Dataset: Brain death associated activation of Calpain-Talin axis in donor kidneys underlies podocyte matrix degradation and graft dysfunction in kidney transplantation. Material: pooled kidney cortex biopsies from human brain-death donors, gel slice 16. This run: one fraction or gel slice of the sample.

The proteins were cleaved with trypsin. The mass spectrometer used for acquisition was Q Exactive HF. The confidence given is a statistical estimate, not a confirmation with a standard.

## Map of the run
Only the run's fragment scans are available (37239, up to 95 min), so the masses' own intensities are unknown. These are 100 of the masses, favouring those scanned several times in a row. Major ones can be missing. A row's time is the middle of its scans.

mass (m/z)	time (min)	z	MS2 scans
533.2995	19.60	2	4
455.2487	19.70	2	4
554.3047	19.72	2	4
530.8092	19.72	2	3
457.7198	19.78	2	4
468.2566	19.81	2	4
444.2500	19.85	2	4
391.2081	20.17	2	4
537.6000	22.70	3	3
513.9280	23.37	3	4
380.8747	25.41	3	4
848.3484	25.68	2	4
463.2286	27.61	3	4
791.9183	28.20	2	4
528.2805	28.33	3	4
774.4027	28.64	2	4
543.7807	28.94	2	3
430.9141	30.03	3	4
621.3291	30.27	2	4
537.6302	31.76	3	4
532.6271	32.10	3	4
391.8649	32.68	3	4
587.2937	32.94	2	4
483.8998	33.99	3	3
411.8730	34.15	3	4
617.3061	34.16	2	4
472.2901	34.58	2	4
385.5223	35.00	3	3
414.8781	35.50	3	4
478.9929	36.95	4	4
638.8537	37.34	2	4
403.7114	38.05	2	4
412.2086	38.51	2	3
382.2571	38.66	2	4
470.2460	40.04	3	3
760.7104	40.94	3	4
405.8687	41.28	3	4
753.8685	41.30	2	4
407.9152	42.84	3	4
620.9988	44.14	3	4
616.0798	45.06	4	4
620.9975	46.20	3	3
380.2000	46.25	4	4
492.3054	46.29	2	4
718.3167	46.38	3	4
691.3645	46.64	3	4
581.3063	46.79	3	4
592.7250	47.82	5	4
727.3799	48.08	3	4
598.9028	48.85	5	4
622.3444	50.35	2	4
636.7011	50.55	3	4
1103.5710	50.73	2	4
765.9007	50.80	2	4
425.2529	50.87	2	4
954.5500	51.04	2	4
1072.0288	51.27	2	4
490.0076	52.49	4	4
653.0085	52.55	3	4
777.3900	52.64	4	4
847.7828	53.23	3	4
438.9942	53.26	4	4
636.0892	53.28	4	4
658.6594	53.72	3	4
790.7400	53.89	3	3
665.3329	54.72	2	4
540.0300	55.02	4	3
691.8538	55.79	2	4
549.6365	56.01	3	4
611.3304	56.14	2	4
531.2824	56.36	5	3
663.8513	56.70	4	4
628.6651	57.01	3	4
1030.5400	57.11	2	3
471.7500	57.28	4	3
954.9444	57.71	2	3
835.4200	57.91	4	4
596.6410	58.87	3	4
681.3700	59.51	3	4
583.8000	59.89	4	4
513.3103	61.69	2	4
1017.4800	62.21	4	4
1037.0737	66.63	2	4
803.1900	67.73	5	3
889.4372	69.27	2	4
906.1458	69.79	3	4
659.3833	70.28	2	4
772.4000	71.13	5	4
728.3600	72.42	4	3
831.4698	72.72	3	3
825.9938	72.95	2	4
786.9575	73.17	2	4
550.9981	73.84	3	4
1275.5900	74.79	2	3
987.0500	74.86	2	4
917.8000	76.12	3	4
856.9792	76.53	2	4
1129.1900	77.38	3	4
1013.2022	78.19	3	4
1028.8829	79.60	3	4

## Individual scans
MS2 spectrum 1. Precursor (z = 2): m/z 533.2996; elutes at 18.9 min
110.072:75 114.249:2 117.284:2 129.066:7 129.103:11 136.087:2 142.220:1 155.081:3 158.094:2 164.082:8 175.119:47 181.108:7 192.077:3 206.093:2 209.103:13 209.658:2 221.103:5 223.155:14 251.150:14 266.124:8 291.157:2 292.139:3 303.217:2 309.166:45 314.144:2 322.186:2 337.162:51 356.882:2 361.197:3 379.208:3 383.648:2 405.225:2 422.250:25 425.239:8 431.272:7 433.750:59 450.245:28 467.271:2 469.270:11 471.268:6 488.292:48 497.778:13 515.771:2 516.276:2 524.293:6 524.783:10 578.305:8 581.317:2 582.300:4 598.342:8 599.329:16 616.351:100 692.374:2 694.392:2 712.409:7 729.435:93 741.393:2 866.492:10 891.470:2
Fragment assignments: {"y1+ +R": 175.12, "y2+ +K": 303.22, "y4+ +GA": 431.27, "y5+ +G": 488.29, "y6+ +Q": 616.35, "y7+ +L": 729.44, "y8+ +H": 866.49, "y8++": 433.75, "y9++ +A": 469.27, "y10++ +G": 497.78, "b2+ +AG": 129.07, "b4+ +AH": 337.16, "b5+ +L": 450.25, "b6+ +Q": 578.31, "b10+": 891.47, "y1-NH3+": 158.09, "y5-NH3+": 471.27, "y6-NH3+": 599.33, "y7-NH3+": 712.41, "y8-NH3++": 425.24, "a4+": 309.17, "a5+": 422.25, "p-H2O++": 524.29, "p-NH3++": 524.78, "int(AH-CO)": 181.11, "int(AH)": 209.10, "int(HL-CO)": 223.16, "int(HL)": 251.15, "int(GAH)": 266.12, "int(QGGA)": 314.14, "int(AHL)": 322.19, "int(HLQ)": 379.21, "Imm-H": 110.07}
Plausible peptides:
- AGAHLQGGAKR: 99%

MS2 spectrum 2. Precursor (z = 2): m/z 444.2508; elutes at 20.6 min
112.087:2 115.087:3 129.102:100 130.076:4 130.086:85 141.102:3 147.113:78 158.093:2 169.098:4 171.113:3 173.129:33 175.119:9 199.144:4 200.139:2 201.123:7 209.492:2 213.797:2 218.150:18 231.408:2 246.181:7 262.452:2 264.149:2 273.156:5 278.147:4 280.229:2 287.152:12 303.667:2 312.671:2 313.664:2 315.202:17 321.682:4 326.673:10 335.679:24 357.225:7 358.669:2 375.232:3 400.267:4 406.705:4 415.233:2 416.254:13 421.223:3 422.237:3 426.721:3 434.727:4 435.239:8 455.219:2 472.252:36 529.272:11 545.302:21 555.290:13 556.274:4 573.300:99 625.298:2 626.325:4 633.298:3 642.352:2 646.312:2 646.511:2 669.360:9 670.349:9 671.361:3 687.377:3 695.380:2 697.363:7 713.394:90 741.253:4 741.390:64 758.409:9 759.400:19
Fragment assignments: {"y1+ +K": 147.11, "y2+ +A": 218.15, "y3+ +P": 315.20, "y4+ +T": 416.25, "y6+ +RD": 687.38, "b2+ +SI": 201.12, "b3+ +R": 357.23, "b4+ +D": 472.25, "b5+ +T": 573.30, "b5++": 287.15, "b6+ +P": 670.35, "b6++": 335.68, "b7+ +A": 741.39, "y1-H2O+": 129.10, "y1-NH3+": 130.09, "y2-H2O+": 200.14, "b5-H2O+": 555.29, "b5-NH3+": 556.27, "b5-H2O++": 278.15, "b6-H2O++": 326.67, "a2+": 173.13, "a5+": 545.30, "a6+": 642.35, "a7+": 713.39, "int(PA-CO)": 141.10, "int(PA)": 169.10, "Imm-R-NH3": 112.09}
Plausible peptides:
- SIRDTPAK: 99%

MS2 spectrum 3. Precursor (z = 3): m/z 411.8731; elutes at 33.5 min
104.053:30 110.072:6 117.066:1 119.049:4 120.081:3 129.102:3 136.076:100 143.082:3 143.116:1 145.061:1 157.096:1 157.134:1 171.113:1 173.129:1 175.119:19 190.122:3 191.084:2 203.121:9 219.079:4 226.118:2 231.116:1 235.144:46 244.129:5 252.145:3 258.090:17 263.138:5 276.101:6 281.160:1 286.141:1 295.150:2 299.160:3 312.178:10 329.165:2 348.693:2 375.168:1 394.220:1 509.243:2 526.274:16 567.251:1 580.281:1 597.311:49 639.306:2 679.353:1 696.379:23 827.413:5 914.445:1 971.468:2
Fragment assignments: {"y1+ +R": 175.12, "y2+ +H": 312.18, "y4+ +DV": 526.27, "y5+ +A": 597.31, "y5++": 299.16, "y6+ +V": 696.38, "y6++": 348.69, "y7+ +M": 827.41, "y8+ +S": 914.45, "y9+ +G": 971.47, "b2+ +YV": 263.14, "y2-NH3+": 295.15, "y3-NH3+": 394.22, "y4-NH3+": 509.24, "y5-NH3+": 580.28, "y6-NH3+": 679.35, "a2+": 235.14, "int(GS-CO)": 117.07, "int(VG-CO)": 129.10, "int(VA-CO)": 143.12, "int(GS)": 145.06, "int(VG)": 157.10, "int(VA)": 171.11, "int(SM-CO)": 191.08, "int(MV-CO)": 203.12, "int(SM)": 219.08, "int(VGS-H2O)": 226.12, "int(MV)": 231.12, "int(VGS)": 244.13, "int(GSM-H2O)": 258.09, "int(GSM)": 276.10, "int(VAD)": 286.14, "int(VGSM)": 375.17, "Imm-M": 104.05, "Imm-H": 110.07, "Imm-Y": 136.08}
Plausible peptides:
- YVGSMVADVHR: 99%

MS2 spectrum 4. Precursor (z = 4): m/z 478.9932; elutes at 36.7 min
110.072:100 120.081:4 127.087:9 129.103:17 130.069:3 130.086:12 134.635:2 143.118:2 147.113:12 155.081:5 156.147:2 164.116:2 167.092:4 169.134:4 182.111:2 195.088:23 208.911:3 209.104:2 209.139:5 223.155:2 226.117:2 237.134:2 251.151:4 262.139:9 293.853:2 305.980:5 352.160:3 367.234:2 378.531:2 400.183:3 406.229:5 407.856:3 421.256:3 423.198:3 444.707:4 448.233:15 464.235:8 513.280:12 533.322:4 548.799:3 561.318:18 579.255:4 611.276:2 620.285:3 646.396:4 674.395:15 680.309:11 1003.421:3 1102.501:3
Fragment assignments: {"y1+ +K": 147.11, "y2+ +D": 262.14, "y4+ +TT": 464.24, "y5+ +D": 579.26, "y6+ +T": 680.31, "y8++ +AH": 444.71, "y9+ +D": 1003.42, "y10+ +V": 1102.50, "y11++ +H": 620.29, "b2+ +HG": 195.09, "b5+ +PVG": 448.23, "b6+ +L": 561.32, "b7+ +L": 674.40, "b8++ +H": 406.23, "b10++ +VD": 513.28, "b11++ +A": 548.80, "y1-H2O+": 129.10, "y1-NH3+": 130.09, "y7-H2O++": 400.18, "y11-H2O++": 611.28, "a2+": 167.09, "a6+": 533.32, "int(GP-CO)": 127.09, "int(GP)": 155.08, "int(AH)": 209.10, "int(HV-CO)": 209.14, "int(LH-CO)": 223.16, "int(HV)": 237.13, "int(LH)": 251.15, "int(HVD)": 352.16, "int(PVGL)": 367.23, "int(GLLH)": 421.26, "int(HVDA)": 423.20, "Imm-H": 110.07}
Plausible peptides:
- HGPVGLLHVDAHTDTTDK: 99%

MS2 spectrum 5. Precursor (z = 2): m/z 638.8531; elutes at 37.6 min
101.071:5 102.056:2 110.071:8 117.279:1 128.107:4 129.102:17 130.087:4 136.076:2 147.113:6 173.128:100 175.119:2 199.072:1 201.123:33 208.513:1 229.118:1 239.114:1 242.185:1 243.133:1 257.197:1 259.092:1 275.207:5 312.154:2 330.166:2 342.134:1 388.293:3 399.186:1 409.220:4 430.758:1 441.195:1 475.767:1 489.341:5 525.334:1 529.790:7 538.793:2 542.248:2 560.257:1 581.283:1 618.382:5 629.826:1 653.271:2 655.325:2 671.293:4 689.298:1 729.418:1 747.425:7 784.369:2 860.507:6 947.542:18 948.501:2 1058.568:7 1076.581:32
Fragment assignments: {"y1+ +K": 147.11, "y2+ +K": 275.21, "y3+ +L": 388.29, "y4+ +T": 489.34, "y5+ +E": 618.38, "y6+ +E": 747.43, "y7+ +L": 860.51, "y7++": 430.76, "y8+ +S": 947.54, "y9+ +E": 1076.58, "y9++": 538.79, "b2+ +TV": 201.12, "b3+ +E": 330.17, "y1-H2O+": 129.10, "y1-NH3+": 130.09, "y2-H2O+": 257.20, "y6-H2O+": 729.42, "y9-H2O+": 1058.57, "y9-H2O++": 529.79, "b3-H2O+": 312.15, "b4-H2O+": 399.19, "a2+": 173.13, "int(VE)": 229.12, "int(LK)": 242.19, "int(LE)": 243.13, "int(EE)": 259.09, "Imm-E": 102.06}
Plausible peptides:
- TVESLEETLKK: 99%

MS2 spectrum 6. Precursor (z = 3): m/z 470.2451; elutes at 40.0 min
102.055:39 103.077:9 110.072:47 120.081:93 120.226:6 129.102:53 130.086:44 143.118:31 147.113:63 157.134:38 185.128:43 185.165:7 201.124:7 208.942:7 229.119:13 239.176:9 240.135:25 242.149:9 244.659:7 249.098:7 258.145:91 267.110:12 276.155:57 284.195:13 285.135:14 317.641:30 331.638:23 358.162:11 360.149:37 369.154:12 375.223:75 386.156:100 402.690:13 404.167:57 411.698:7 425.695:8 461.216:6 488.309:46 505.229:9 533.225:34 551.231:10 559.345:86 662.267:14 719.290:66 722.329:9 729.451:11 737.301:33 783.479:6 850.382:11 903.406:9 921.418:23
Fragment assignments: {"y1+ +K": 147.11, "y2+ +E": 276.16, "y3+ +V": 375.22, "y4+ +L": 488.31, "y4++": 244.66, "y5+ +A": 559.35, "y7+ +GI": 729.45, "b2+ +EH": 267.11, "b3+ +H": 404.17, "b4+ +F": 551.23, "b6+ +EG": 737.30, "b6++": 369.15, "b7+ +I": 850.38, "b7++": 425.70, "b8+ +A": 921.42, "b8++": 461.22, "y1-H2O+": 129.10, "y1-NH3+": 130.09, "y2-H2O+": 258.15, "b2-H2O+": 249.10, "b3-H2O+": 386.16, "b4-H2O+": 533.23, "b5-H2O+": 662.27, "b5-H2O++": 331.64, "b6-H2O+": 719.29, "b6-H2O++": 360.15, "b8-H2O+": 903.41, "a1+": 102.06, "int(IA-CO)": 157.13, "int(IA)": 185.13, "int(VE-CO)": 201.12, "int(VE)": 229.12, "int(GIA)": 242.15, "int(ALV)": 284.20, "int(HF)": 285.14, "Imm-H": 110.07, "Imm-F": 120.08}
Plausible peptides:
- EHHFEGIALVEK: 99%

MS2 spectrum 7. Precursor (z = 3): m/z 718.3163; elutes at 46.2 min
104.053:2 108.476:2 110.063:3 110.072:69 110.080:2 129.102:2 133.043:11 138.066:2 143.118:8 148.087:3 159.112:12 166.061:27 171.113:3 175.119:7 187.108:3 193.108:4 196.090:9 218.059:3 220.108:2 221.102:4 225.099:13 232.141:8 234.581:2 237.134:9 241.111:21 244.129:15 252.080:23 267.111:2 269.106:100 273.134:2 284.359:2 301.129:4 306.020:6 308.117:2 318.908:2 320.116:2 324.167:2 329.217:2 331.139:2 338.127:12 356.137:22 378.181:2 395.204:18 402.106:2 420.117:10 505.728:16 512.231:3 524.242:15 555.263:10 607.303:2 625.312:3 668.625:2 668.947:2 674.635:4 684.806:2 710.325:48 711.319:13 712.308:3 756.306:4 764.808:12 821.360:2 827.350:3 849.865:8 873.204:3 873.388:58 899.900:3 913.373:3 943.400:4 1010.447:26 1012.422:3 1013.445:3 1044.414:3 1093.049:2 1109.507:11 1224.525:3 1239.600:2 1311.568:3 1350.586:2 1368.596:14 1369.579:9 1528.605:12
Fragment assignments: {"y1+ +R": 175.12, "y2+ +G": 232.14, "y3+ +Y": 395.20, "y4+ +E": 524.24, "y5+ +W": 710.33, "y6+ +Y": 873.39, "y7+ +H": 1010.45, "y7++": 505.73, "y8+ +V": 1109.51, "y8++": 555.26, "y9+ +D": 1224.53, "y10+ +S": 1311.57, "y11+ +G": 1368.60, "y11++": 684.81, "y12+ +C[+57.0215]": 1528.61, "y12++": 764.81, "y13++ +I": 821.36, "y14++ +G": 849.87, "y17+++ +HSV": 674.64, "b2+ +MH": 269.11, "b3+ +S": 356.14, "b5+ +VG": 512.23, "b6+ +I": 625.31, "b10+": 1044.41, "y3-NH3+": 378.18, "y11-H2O+": 1350.59, "y12-NH3++": 756.31, "b3-H2O+": 338.13, "b6-H2O+": 607.30, "a2+": 241.11, "p-H2O+++": 712.31, "int(GI-CO)": 143.12, "int(SV-CO)": 159.11, "int(GI)": 171.11, "int(SV)": 187.11, "int(C[+57.0215]G)": 218.06, "int(HS)": 225.10, "int(VH)": 237.13, "int(SVG)": 244.13, "int(HY-CO)": 273.13, "int(HY)": 301.13, "int(HSV)": 324.17, "int(C[+57.0215]GSD)": 420.12, "Imm-M": 104.05, "Imm-H": 110.07, "Imm-C(cam)": 133.04}
Plausible peptides:
- MHSVGIC[+57.0215]GSDVHYWEYGR: 99%

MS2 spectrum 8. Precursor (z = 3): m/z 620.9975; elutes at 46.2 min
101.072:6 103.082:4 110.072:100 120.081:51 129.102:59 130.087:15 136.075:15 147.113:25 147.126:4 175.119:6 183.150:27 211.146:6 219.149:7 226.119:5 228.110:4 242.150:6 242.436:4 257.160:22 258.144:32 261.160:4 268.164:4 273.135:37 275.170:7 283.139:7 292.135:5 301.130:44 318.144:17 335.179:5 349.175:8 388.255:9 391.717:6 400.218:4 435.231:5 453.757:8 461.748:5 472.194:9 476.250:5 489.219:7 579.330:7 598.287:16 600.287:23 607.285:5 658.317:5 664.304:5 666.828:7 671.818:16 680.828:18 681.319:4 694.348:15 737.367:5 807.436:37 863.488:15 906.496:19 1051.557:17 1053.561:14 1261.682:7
Fragment assignments: {"y1+ +K": 147.11, "y2+ +Q": 275.17, "y3+ +I": 388.26, "y8+": 863.49, "y10+ +GM": 1051.56, "y12+ +PI": 1261.68, "b2+ +HY": 301.13, "b4+ +GN": 472.19, "b5+ +K": 600.29, "b6++ +P": 349.18, "b12++": 607.29, "b13++ +F": 680.83, "b14++ +I": 737.37, "y1-H2O+": 129.10, "y1-NH3+": 130.09, "y2-H2O+": 257.16, "y2-NH3+": 258.14, "b5-NH3++": 292.14, "b12-H2O++": 598.29, "b13-H2O++": 671.82, "a2+": 273.14, "int(PI-CO)": 183.15, "int(PI)": 211.15, "int(IQ)": 242.15, "int(FI)": 261.16, "int(PIG)": 268.16, "Imm-Q": 101.07, "Imm-H": 110.07, "Imm-F": 120.08, "Imm-Y": 136.08}
Plausible peptides:
- HYGNKPIGMGGTFIIQK: 99%

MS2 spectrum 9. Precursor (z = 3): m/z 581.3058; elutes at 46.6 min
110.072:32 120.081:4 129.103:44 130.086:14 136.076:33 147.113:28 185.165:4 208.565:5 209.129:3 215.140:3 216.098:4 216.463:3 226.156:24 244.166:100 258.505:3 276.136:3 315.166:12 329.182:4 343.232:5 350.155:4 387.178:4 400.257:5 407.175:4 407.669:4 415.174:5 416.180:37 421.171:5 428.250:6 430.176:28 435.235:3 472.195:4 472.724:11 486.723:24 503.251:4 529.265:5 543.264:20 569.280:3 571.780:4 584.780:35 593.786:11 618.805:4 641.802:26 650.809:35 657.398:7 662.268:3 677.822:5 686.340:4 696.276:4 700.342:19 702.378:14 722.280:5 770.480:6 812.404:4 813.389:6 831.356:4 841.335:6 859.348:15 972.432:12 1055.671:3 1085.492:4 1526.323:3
Fragment assignments: {"y1+ +K": 147.11, "y2+ +P": 244.17, "y3+ +V": 343.23, "y6+ +TNV": 657.40, "y7+ +L": 770.48, "b4+": 415.17, "b5+ +G": 472.20, "b7+ +YS": 722.28, "b8+ +H": 859.35, "b8++": 430.18, "b9+ +I": 972.43, "b9++": 486.72, "b10++ +L": 543.26, "b11++ +T": 593.79, "b12++ +N": 650.81, "b13++ +V": 700.34, "y1-H2O+": 129.10, "y1-NH3+": 130.09, "y2-H2O+": 226.16, "b8-H2O+": 841.34, "b8-H2O++": 421.17, "b11-H2O++": 584.78, "b12-H2O++": 641.80, "a4+": 387.18, "a8+": 831.36, "int(LT)": 215.14, "int(TN)": 216.10, "int(TNV)": 315.17, "int(LTN)": 329.18, "int(LTNV)": 428.25, "Imm-H": 110.07, "Imm-Y": 136.08}
Plausible peptides:
- YGGHGYSHILTNVVPK: 99%

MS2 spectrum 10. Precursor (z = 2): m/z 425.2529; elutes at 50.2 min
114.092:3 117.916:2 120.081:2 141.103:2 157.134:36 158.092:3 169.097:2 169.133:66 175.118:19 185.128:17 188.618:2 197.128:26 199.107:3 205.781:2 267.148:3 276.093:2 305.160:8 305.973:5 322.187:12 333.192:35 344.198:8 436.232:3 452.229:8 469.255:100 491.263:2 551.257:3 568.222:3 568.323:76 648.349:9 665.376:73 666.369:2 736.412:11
Fragment assignments: {"y1+ +R": 175.12, "y2+ +F": 322.19, "y3+ +F": 469.26, "y4+ +V": 568.32, "y5+ +P": 665.38, "y5++": 333.19, "y6+ +A": 736.41, "b2+ +IA": 185.13, "y1-NH3+": 158.09, "y2-NH3+": 305.16, "y3-NH3+": 452.23, "y5-NH3+": 648.35, "a2+": 157.13, "int(AP-CO)": 141.10, "int(AP)": 169.10, "int(PV-CO)": 169.13, "int(PV)": 197.13, "int(PVF)": 344.20, "int(PVFF)": 491.26, "Imm-F": 120.08}
Plausible peptides:
- IAPVFFR: 99%

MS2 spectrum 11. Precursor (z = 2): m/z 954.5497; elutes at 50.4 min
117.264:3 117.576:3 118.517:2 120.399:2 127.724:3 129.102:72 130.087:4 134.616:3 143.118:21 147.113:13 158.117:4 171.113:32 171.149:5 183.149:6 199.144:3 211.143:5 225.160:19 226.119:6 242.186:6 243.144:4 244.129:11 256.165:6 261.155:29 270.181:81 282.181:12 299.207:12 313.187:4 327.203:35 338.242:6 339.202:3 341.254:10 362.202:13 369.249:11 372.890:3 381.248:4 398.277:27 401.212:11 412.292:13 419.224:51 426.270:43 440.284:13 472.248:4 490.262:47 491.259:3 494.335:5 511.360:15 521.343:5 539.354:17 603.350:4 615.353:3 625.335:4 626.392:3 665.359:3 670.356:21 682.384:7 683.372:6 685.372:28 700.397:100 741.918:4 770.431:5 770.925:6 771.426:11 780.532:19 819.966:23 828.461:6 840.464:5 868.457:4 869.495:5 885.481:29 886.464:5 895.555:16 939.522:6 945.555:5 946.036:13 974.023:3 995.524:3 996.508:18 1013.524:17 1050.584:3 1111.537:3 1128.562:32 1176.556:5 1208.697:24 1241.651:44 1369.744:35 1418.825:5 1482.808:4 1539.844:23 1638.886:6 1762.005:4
Fragment assignments: {"y1+ +K": 147.11, "y2+ +N": 261.16, "y3+ +T": 362.20, "y4+ +G": 419.22, "y5+ +A": 490.26, "y6+ +L": 603.35, "y7+ +P": 700.40, "y8+ +A": 771.43, "y9+ +G": 828.46, "y10+ +G": 885.48, "y11+ +Q": 1013.52, "y12+ +D": 1128.56, "y13+ +L": 1241.65, "y14+ +K": 1369.74, "y14++": 685.37, "y15+ +I": 1482.81, "y15++": 741.92, "y16+ +G": 1539.84, "y16++": 770.43, "y17++ +V": 819.97, "y18++ +V": 869.50, "b2+ +GI": 171.11, "b3+ +V": 270.18, "b4+ +V": 369.25, "b5+ +G": 426.27, "b6+ +I": 539.35, "b8+ +KL": 780.53, "b9+ +D": 895.56, "b13+": 1208.70, "b15+ +PL": 1418.83, "b19+": 1762.01, "y1-H2O+": 129.10, "y1-NH3+": 130.09, "y2-H2O+": 243.14, "y2-NH3+": 244.13, "y4-H2O+": 401.21, "y5-H2O+": 472.25, "y7-H2O+": 682.38, "y7-NH3+": 683.37, "y10-NH3+": 868.46, "y11-H2O+": 995.52, "y11-NH3+": 996.51, "y12-NH3+": 1111.54, "b6-H2O+": 521.34, "a2+": 143.12, "a3+": 242.19, "a4+": 341.25, "a5+": 398.28, "a6+": 511.36, "p-H2O++": 945.56, "p-NH3++": 946.04, "int(VV-CO)": 171.15, "int(PL-CO)": 183.15, "int(VV)": 199.14, "int(PL)": 211.14, "int(GAP)": 226.12, "int(VVG)": 256.17, "int(APL)": 282.18, "int(GIK)": 299.21, "int(GAPL)": 339.20, "int(GIKL)": 412.29}
Plausible peptides:
- GIVVGIKLDQGGAPLAGTNK: 99%

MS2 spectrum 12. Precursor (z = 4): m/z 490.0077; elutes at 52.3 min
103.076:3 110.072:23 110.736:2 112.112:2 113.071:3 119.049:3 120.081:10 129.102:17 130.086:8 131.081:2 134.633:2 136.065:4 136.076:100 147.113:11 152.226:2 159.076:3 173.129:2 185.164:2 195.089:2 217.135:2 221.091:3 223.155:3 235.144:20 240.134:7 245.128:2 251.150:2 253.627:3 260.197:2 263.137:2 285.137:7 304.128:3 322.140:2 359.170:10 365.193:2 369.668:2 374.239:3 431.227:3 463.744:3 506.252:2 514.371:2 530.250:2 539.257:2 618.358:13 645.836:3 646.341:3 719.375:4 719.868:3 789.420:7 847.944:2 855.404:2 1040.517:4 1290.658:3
Fragment assignments: {"y1+ +K": 147.11, "y2+ +L": 260.20, "y3+ +N": 374.24, "y5+ +PF": 618.36, "y7+ +GN": 789.42, "y8++ +H": 463.74, "y9+ +N": 1040.52, "y11+ +HI": 1290.66, "y11++": 645.84, "y12++ +F": 719.38, "y15++ +GTV": 847.94, "b2+ +VY": 263.14, "y1-H2O+": 129.10, "y1-NH3+": 130.09, "b2-H2O+": 245.13, "a2+": 235.14, "int(GT-CO)": 131.08, "int(GT)": 159.08, "int(HG)": 195.09, "int(YG)": 221.09, "int(HI-CO)": 223.16, "int(HI)": 251.15, "int(YGT-H2O)": 304.13, "int(YGT)": 322.14, "int(NPF)": 359.17, "int(HIN)": 365.19, "Imm-H": 110.07, "Imm-F": 120.08, "Imm-Y": 136.08, "y11++ 13C": 646.34}
Plausible peptides:
- VYGTVFHINHGNPFNLK: 99%

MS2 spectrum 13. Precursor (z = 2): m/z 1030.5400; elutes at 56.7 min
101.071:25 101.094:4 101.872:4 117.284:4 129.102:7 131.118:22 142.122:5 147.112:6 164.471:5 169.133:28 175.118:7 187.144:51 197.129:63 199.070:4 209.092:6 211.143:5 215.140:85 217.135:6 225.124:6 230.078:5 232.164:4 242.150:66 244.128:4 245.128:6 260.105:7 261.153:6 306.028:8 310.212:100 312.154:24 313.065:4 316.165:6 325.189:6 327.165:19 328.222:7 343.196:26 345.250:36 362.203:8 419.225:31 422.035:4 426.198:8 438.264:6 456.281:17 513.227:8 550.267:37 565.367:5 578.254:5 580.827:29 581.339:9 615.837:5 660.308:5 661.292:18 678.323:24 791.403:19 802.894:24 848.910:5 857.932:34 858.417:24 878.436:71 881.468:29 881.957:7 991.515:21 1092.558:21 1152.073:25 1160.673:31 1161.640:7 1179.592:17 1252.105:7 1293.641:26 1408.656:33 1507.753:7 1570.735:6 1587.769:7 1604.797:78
Fragment assignments: {"y1+ +K": 147.11, "y2+ +N": 261.15, "y3+ +T": 362.20, "y4+ +G": 419.23, "y5+ +M": 550.27, "y6+ +Q": 678.32, "y7+ +L": 791.40, "y8+ +S": 878.44, "y9+ +I": 991.52, "y10+ +T": 1092.56, "y11+ +S": 1179.59, "y12+ +N": 1293.64, "y13+ +D": 1408.66, "y14+ +V": 1507.75, "y15+ +P": 1604.80, "y15++": 802.89, "b2+ +LT": 215.14, "b3+ +L": 328.22, "b4+ +Q": 456.28, "b8+": 881.47, "y1-H2O+": 129.10, "y2-NH3+": 244.13, "y6-H2O+": 660.31, "y6-NH3+": 661.29, "y15-NH3+": 1587.77, "y16-H2O++": 857.93, "y16-NH3++": 858.42, "b2-H2O+": 197.13, "b3-H2O+": 310.21, "b4-H2O+": 438.26, "a2+": 187.14, "int(LQ)": 242.15, "int(QM)": 260.11, "int(PVD)": 312.15, "int(TLQ)": 343.20, "int(PVDN)": 426.20, "int(PVDNS)": 513.23, "Imm-Q": 101.07}
Plausible peptides:
- LTLQPVDNSTISLQMGTNK: 99%

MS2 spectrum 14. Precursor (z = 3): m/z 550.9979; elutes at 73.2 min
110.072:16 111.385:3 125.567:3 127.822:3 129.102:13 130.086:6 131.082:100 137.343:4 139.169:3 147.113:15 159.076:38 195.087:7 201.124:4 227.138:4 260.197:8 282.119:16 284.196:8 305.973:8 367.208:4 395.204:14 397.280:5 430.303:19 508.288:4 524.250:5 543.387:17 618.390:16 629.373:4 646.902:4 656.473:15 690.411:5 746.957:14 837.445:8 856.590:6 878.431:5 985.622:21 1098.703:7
Fragment assignments: {"y1+ +K": 147.11, "y2+ +L": 260.20, "y4+ +GL": 430.30, "y5+ +L": 543.39, "y6+ +I": 656.47, "y8+ +TV": 856.59, "y9+ +E": 985.62, "y10+ +L": 1098.70, "y11++ +H": 618.39, "y12++ +G": 646.90, "y13++ +S": 690.41, "y14++ +L": 746.96, "b2+ +SA": 159.08, "y1-H2O+": 129.10, "y1-NH3+": 130.09, "b9-H2O+": 878.43, "a2+": 131.08, "int(GH)": 195.09, "int(LS)": 201.12, "int(SGH)": 282.12, "int(ILG)": 284.20, "int(LSGH)": 395.20, "int(ILGL)": 397.28, "Imm-H": 110.07}
Plausible peptides:
- SALSGHLETVILGLLK: 99%

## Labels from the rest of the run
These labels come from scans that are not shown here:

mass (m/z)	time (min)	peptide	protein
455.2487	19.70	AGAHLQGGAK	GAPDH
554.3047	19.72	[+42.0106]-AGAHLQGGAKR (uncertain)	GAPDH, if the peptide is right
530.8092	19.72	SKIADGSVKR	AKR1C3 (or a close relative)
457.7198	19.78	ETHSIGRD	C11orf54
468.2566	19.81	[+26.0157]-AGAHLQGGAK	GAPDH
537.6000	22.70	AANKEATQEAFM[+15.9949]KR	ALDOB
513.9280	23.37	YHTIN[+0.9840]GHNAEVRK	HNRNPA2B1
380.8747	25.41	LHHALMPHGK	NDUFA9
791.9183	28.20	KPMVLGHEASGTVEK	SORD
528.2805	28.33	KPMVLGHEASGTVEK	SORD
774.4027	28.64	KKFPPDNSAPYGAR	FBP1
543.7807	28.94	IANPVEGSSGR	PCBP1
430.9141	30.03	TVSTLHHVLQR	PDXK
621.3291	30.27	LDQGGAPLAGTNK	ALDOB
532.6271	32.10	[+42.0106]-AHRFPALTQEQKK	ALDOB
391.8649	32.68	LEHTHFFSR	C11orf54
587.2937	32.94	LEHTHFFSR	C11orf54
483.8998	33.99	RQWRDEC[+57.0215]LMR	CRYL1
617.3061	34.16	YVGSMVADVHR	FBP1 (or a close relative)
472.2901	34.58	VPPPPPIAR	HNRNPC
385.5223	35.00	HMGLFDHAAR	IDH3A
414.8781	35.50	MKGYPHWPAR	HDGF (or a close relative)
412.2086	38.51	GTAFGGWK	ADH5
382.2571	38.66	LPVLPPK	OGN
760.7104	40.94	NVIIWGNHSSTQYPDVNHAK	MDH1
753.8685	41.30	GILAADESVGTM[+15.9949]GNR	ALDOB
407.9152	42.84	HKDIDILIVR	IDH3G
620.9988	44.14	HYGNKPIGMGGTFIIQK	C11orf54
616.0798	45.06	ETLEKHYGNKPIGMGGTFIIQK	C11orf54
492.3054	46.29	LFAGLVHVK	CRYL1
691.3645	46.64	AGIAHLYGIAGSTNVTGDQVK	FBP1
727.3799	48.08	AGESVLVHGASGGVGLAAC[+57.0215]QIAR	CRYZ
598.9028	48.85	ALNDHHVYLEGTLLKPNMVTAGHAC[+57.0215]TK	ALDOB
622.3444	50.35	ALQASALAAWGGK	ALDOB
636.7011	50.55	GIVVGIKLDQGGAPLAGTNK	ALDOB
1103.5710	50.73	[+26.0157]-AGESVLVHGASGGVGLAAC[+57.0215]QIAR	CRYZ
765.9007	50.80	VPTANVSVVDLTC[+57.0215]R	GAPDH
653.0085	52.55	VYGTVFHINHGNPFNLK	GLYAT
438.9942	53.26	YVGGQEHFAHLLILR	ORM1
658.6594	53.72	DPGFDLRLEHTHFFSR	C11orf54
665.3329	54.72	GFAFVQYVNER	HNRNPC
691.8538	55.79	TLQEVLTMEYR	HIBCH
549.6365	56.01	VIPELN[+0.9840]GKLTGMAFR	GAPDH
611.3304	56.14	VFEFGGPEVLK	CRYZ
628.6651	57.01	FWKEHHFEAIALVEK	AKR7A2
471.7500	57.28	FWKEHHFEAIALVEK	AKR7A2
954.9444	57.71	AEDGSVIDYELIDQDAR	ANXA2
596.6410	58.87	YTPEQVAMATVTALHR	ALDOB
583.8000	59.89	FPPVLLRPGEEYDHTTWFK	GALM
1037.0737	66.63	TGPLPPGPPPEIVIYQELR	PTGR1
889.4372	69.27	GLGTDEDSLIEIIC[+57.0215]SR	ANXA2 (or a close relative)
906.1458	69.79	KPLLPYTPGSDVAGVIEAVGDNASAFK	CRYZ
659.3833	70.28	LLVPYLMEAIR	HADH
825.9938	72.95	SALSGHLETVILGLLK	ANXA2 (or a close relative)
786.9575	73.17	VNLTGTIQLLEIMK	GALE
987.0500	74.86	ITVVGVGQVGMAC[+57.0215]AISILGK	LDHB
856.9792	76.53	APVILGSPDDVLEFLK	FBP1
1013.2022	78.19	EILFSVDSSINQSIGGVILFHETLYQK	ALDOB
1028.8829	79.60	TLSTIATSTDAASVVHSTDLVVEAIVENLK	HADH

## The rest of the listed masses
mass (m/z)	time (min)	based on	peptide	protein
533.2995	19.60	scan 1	AGAHLQGGAKR	GAPDH
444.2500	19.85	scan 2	SIRDTPAK	NPM1
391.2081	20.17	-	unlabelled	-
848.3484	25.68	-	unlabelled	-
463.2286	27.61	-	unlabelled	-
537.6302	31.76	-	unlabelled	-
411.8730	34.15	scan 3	YVGSMVADVHR	FBP1 (or a close relative)
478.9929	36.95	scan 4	HGPVGLLHVDAHTDTTDK	AGMAT
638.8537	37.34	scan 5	TVESLEETLKK	PTGR1
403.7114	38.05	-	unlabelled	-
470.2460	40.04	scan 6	EHHFEGIALVEK	AKR7A3 (or a close relative)
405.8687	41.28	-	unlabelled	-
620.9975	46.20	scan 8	HYGNKPIGMGGTFIIQK	C11orf54
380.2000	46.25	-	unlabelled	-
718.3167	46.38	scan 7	MHSVGIC[+57.0215]GSDVHYWEYGR	SORD
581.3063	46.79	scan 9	YGGHGYSHILTNVVPK	PTER
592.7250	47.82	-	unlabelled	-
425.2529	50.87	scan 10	IAPVFFR	HIBCH
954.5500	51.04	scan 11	GIVVGIKLDQGGAPLAGTNK	ALDOB
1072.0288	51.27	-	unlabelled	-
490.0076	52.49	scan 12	VYGTVFHINHGNPFNLK	GLYAT
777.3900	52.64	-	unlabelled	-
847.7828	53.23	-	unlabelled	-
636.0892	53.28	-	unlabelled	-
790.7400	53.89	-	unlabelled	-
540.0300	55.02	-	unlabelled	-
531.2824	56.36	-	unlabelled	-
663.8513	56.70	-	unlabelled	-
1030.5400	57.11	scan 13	LTLQPVDNSTISLQMGTNK	CNN3
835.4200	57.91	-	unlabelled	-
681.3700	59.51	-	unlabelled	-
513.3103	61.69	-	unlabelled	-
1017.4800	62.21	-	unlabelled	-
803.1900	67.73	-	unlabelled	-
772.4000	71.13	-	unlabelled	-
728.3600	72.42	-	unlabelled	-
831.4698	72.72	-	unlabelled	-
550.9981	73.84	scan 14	SALSGHLETVILGLLK	ANXA2 (or a close relative)
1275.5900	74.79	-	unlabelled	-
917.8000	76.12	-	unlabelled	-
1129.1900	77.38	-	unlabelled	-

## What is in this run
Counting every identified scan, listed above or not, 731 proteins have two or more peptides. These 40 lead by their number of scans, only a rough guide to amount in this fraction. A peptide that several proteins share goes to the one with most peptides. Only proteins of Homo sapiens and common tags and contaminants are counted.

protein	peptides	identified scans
Glyceraldehyde-3-phosphate dehydrogenase (GAPDH, P04406)	54	500
Fructose-bisphosphate aldolase B (ALDOB, P05062)	47	188
Annexin A2 (ANXA2, P07355)	49	141
Fructose-1,6-bisphosphatase 1 (FBP1, P09467)	36	138
Quinone oxidoreductase (CRYZ, Q08257)	29	115
Aldo-keto reductase family 1 member A1 (AKR1A1, P14550)	30	110
Ester hydrolase C11orf54 (C11orf54, Q9H0W9)	28	110
Glycerol-3-phosphate dehydrogenase [NAD(+)], cytoplasmic (GPD1, P21695)	30	95
Heterogeneous nuclear ribonucleoproteins A2/B1 (HNRNPA2B1, P22626)	30	93
3-hydroxyisobutyryl-CoA hydrolase, mitochondrial (HIBCH, Q6NVY1)	40	87
Aldo-keto reductase family 1 member C3 (AKR1C3, P42330)	30	79
Sorbitol dehydrogenase (SORD, Q00796)	31	78
Lambda-crystallin homolog (CRYL1, Q9Y2S2)	27	74
Actin, cytoplasmic 1 (ACTB, P60709)	37	69
Prostaglandin reductase 1 (PTGR1, Q14914)	27	69
Tropomyosin alpha-1 chain (TPM1, P09493)	40	67
Heterogeneous nuclear ribonucleoprotein A1 (HNRNPA1, P09651)	35	67
Malate dehydrogenase, mitochondrial (MDH2, P40926)	30	67
Glyoxylate reductase/hydroxypyruvate reductase (GRHPR, Q9UBQ7)	21	65
Transaldolase (TALDO1, P37837)	29	63
Aldo-keto reductase family 7 member A3 (AKR7A3, O95154)	19	63
Poly(rC)-binding protein 1 (PCBP1, Q15365)	21	58
Heterogeneous nuclear ribonucleoproteins C1/C2 (HNRNPC, P07910)	24	55
Malate dehydrogenase, cytoplasmic (MDH1, P40925)	27	54
Hydroxyacyl-coenzyme A dehydrogenase, mitochondrial (HADH, Q16836)	26	52
Aflatoxin B1 aldehyde reductase member 2 (AKR7A2, O43488)	20	52
Mitochondrial amidoxime reducing component 2 (MTARC2, Q969Z3)	27	50
N(G),N(G)-dimethylarginine dimethylaminohydrolase 1 (DDAH1, O94760)	23	50
Guanine nucleotide-binding protein G(i) subunit alpha-2 (GNAI2, P04899)	28	49
Serpin B6 (SERPINB6, P35237)	27	48
N-acetyltaurine hydrolase (PTER, Q96BW5)	25	47
NADH dehydrogenase [ubiquinone] 1 alpha subcomplex subunit 9, mitochondrial (NDUFA9, Q16795)	23	47
Galactose mutarotase (GALM, Q96C23)	21	47
Annexin A1 (ANXA1, P04083)	27	45
NADH dehydrogenase [ubiquinone] 1 alpha subcomplex subunit 10, mitochondrial (NDUFA10, O95299)	26	44
Heterogeneous nuclear ribonucleoprotein A3 (HNRNPA3, P51991)	25	44
Aldo-keto reductase family 1 member B1 (AKR1B1, P15121)	24	44
Short-chain specific acyl-CoA dehydrogenase, mitochondrial (ACADS, P16219)	25	43
Calponin-3 (CNN3, Q15417)	23	43
LIM and SH3 domain protein 1 (LASP1, Q14847)	22	42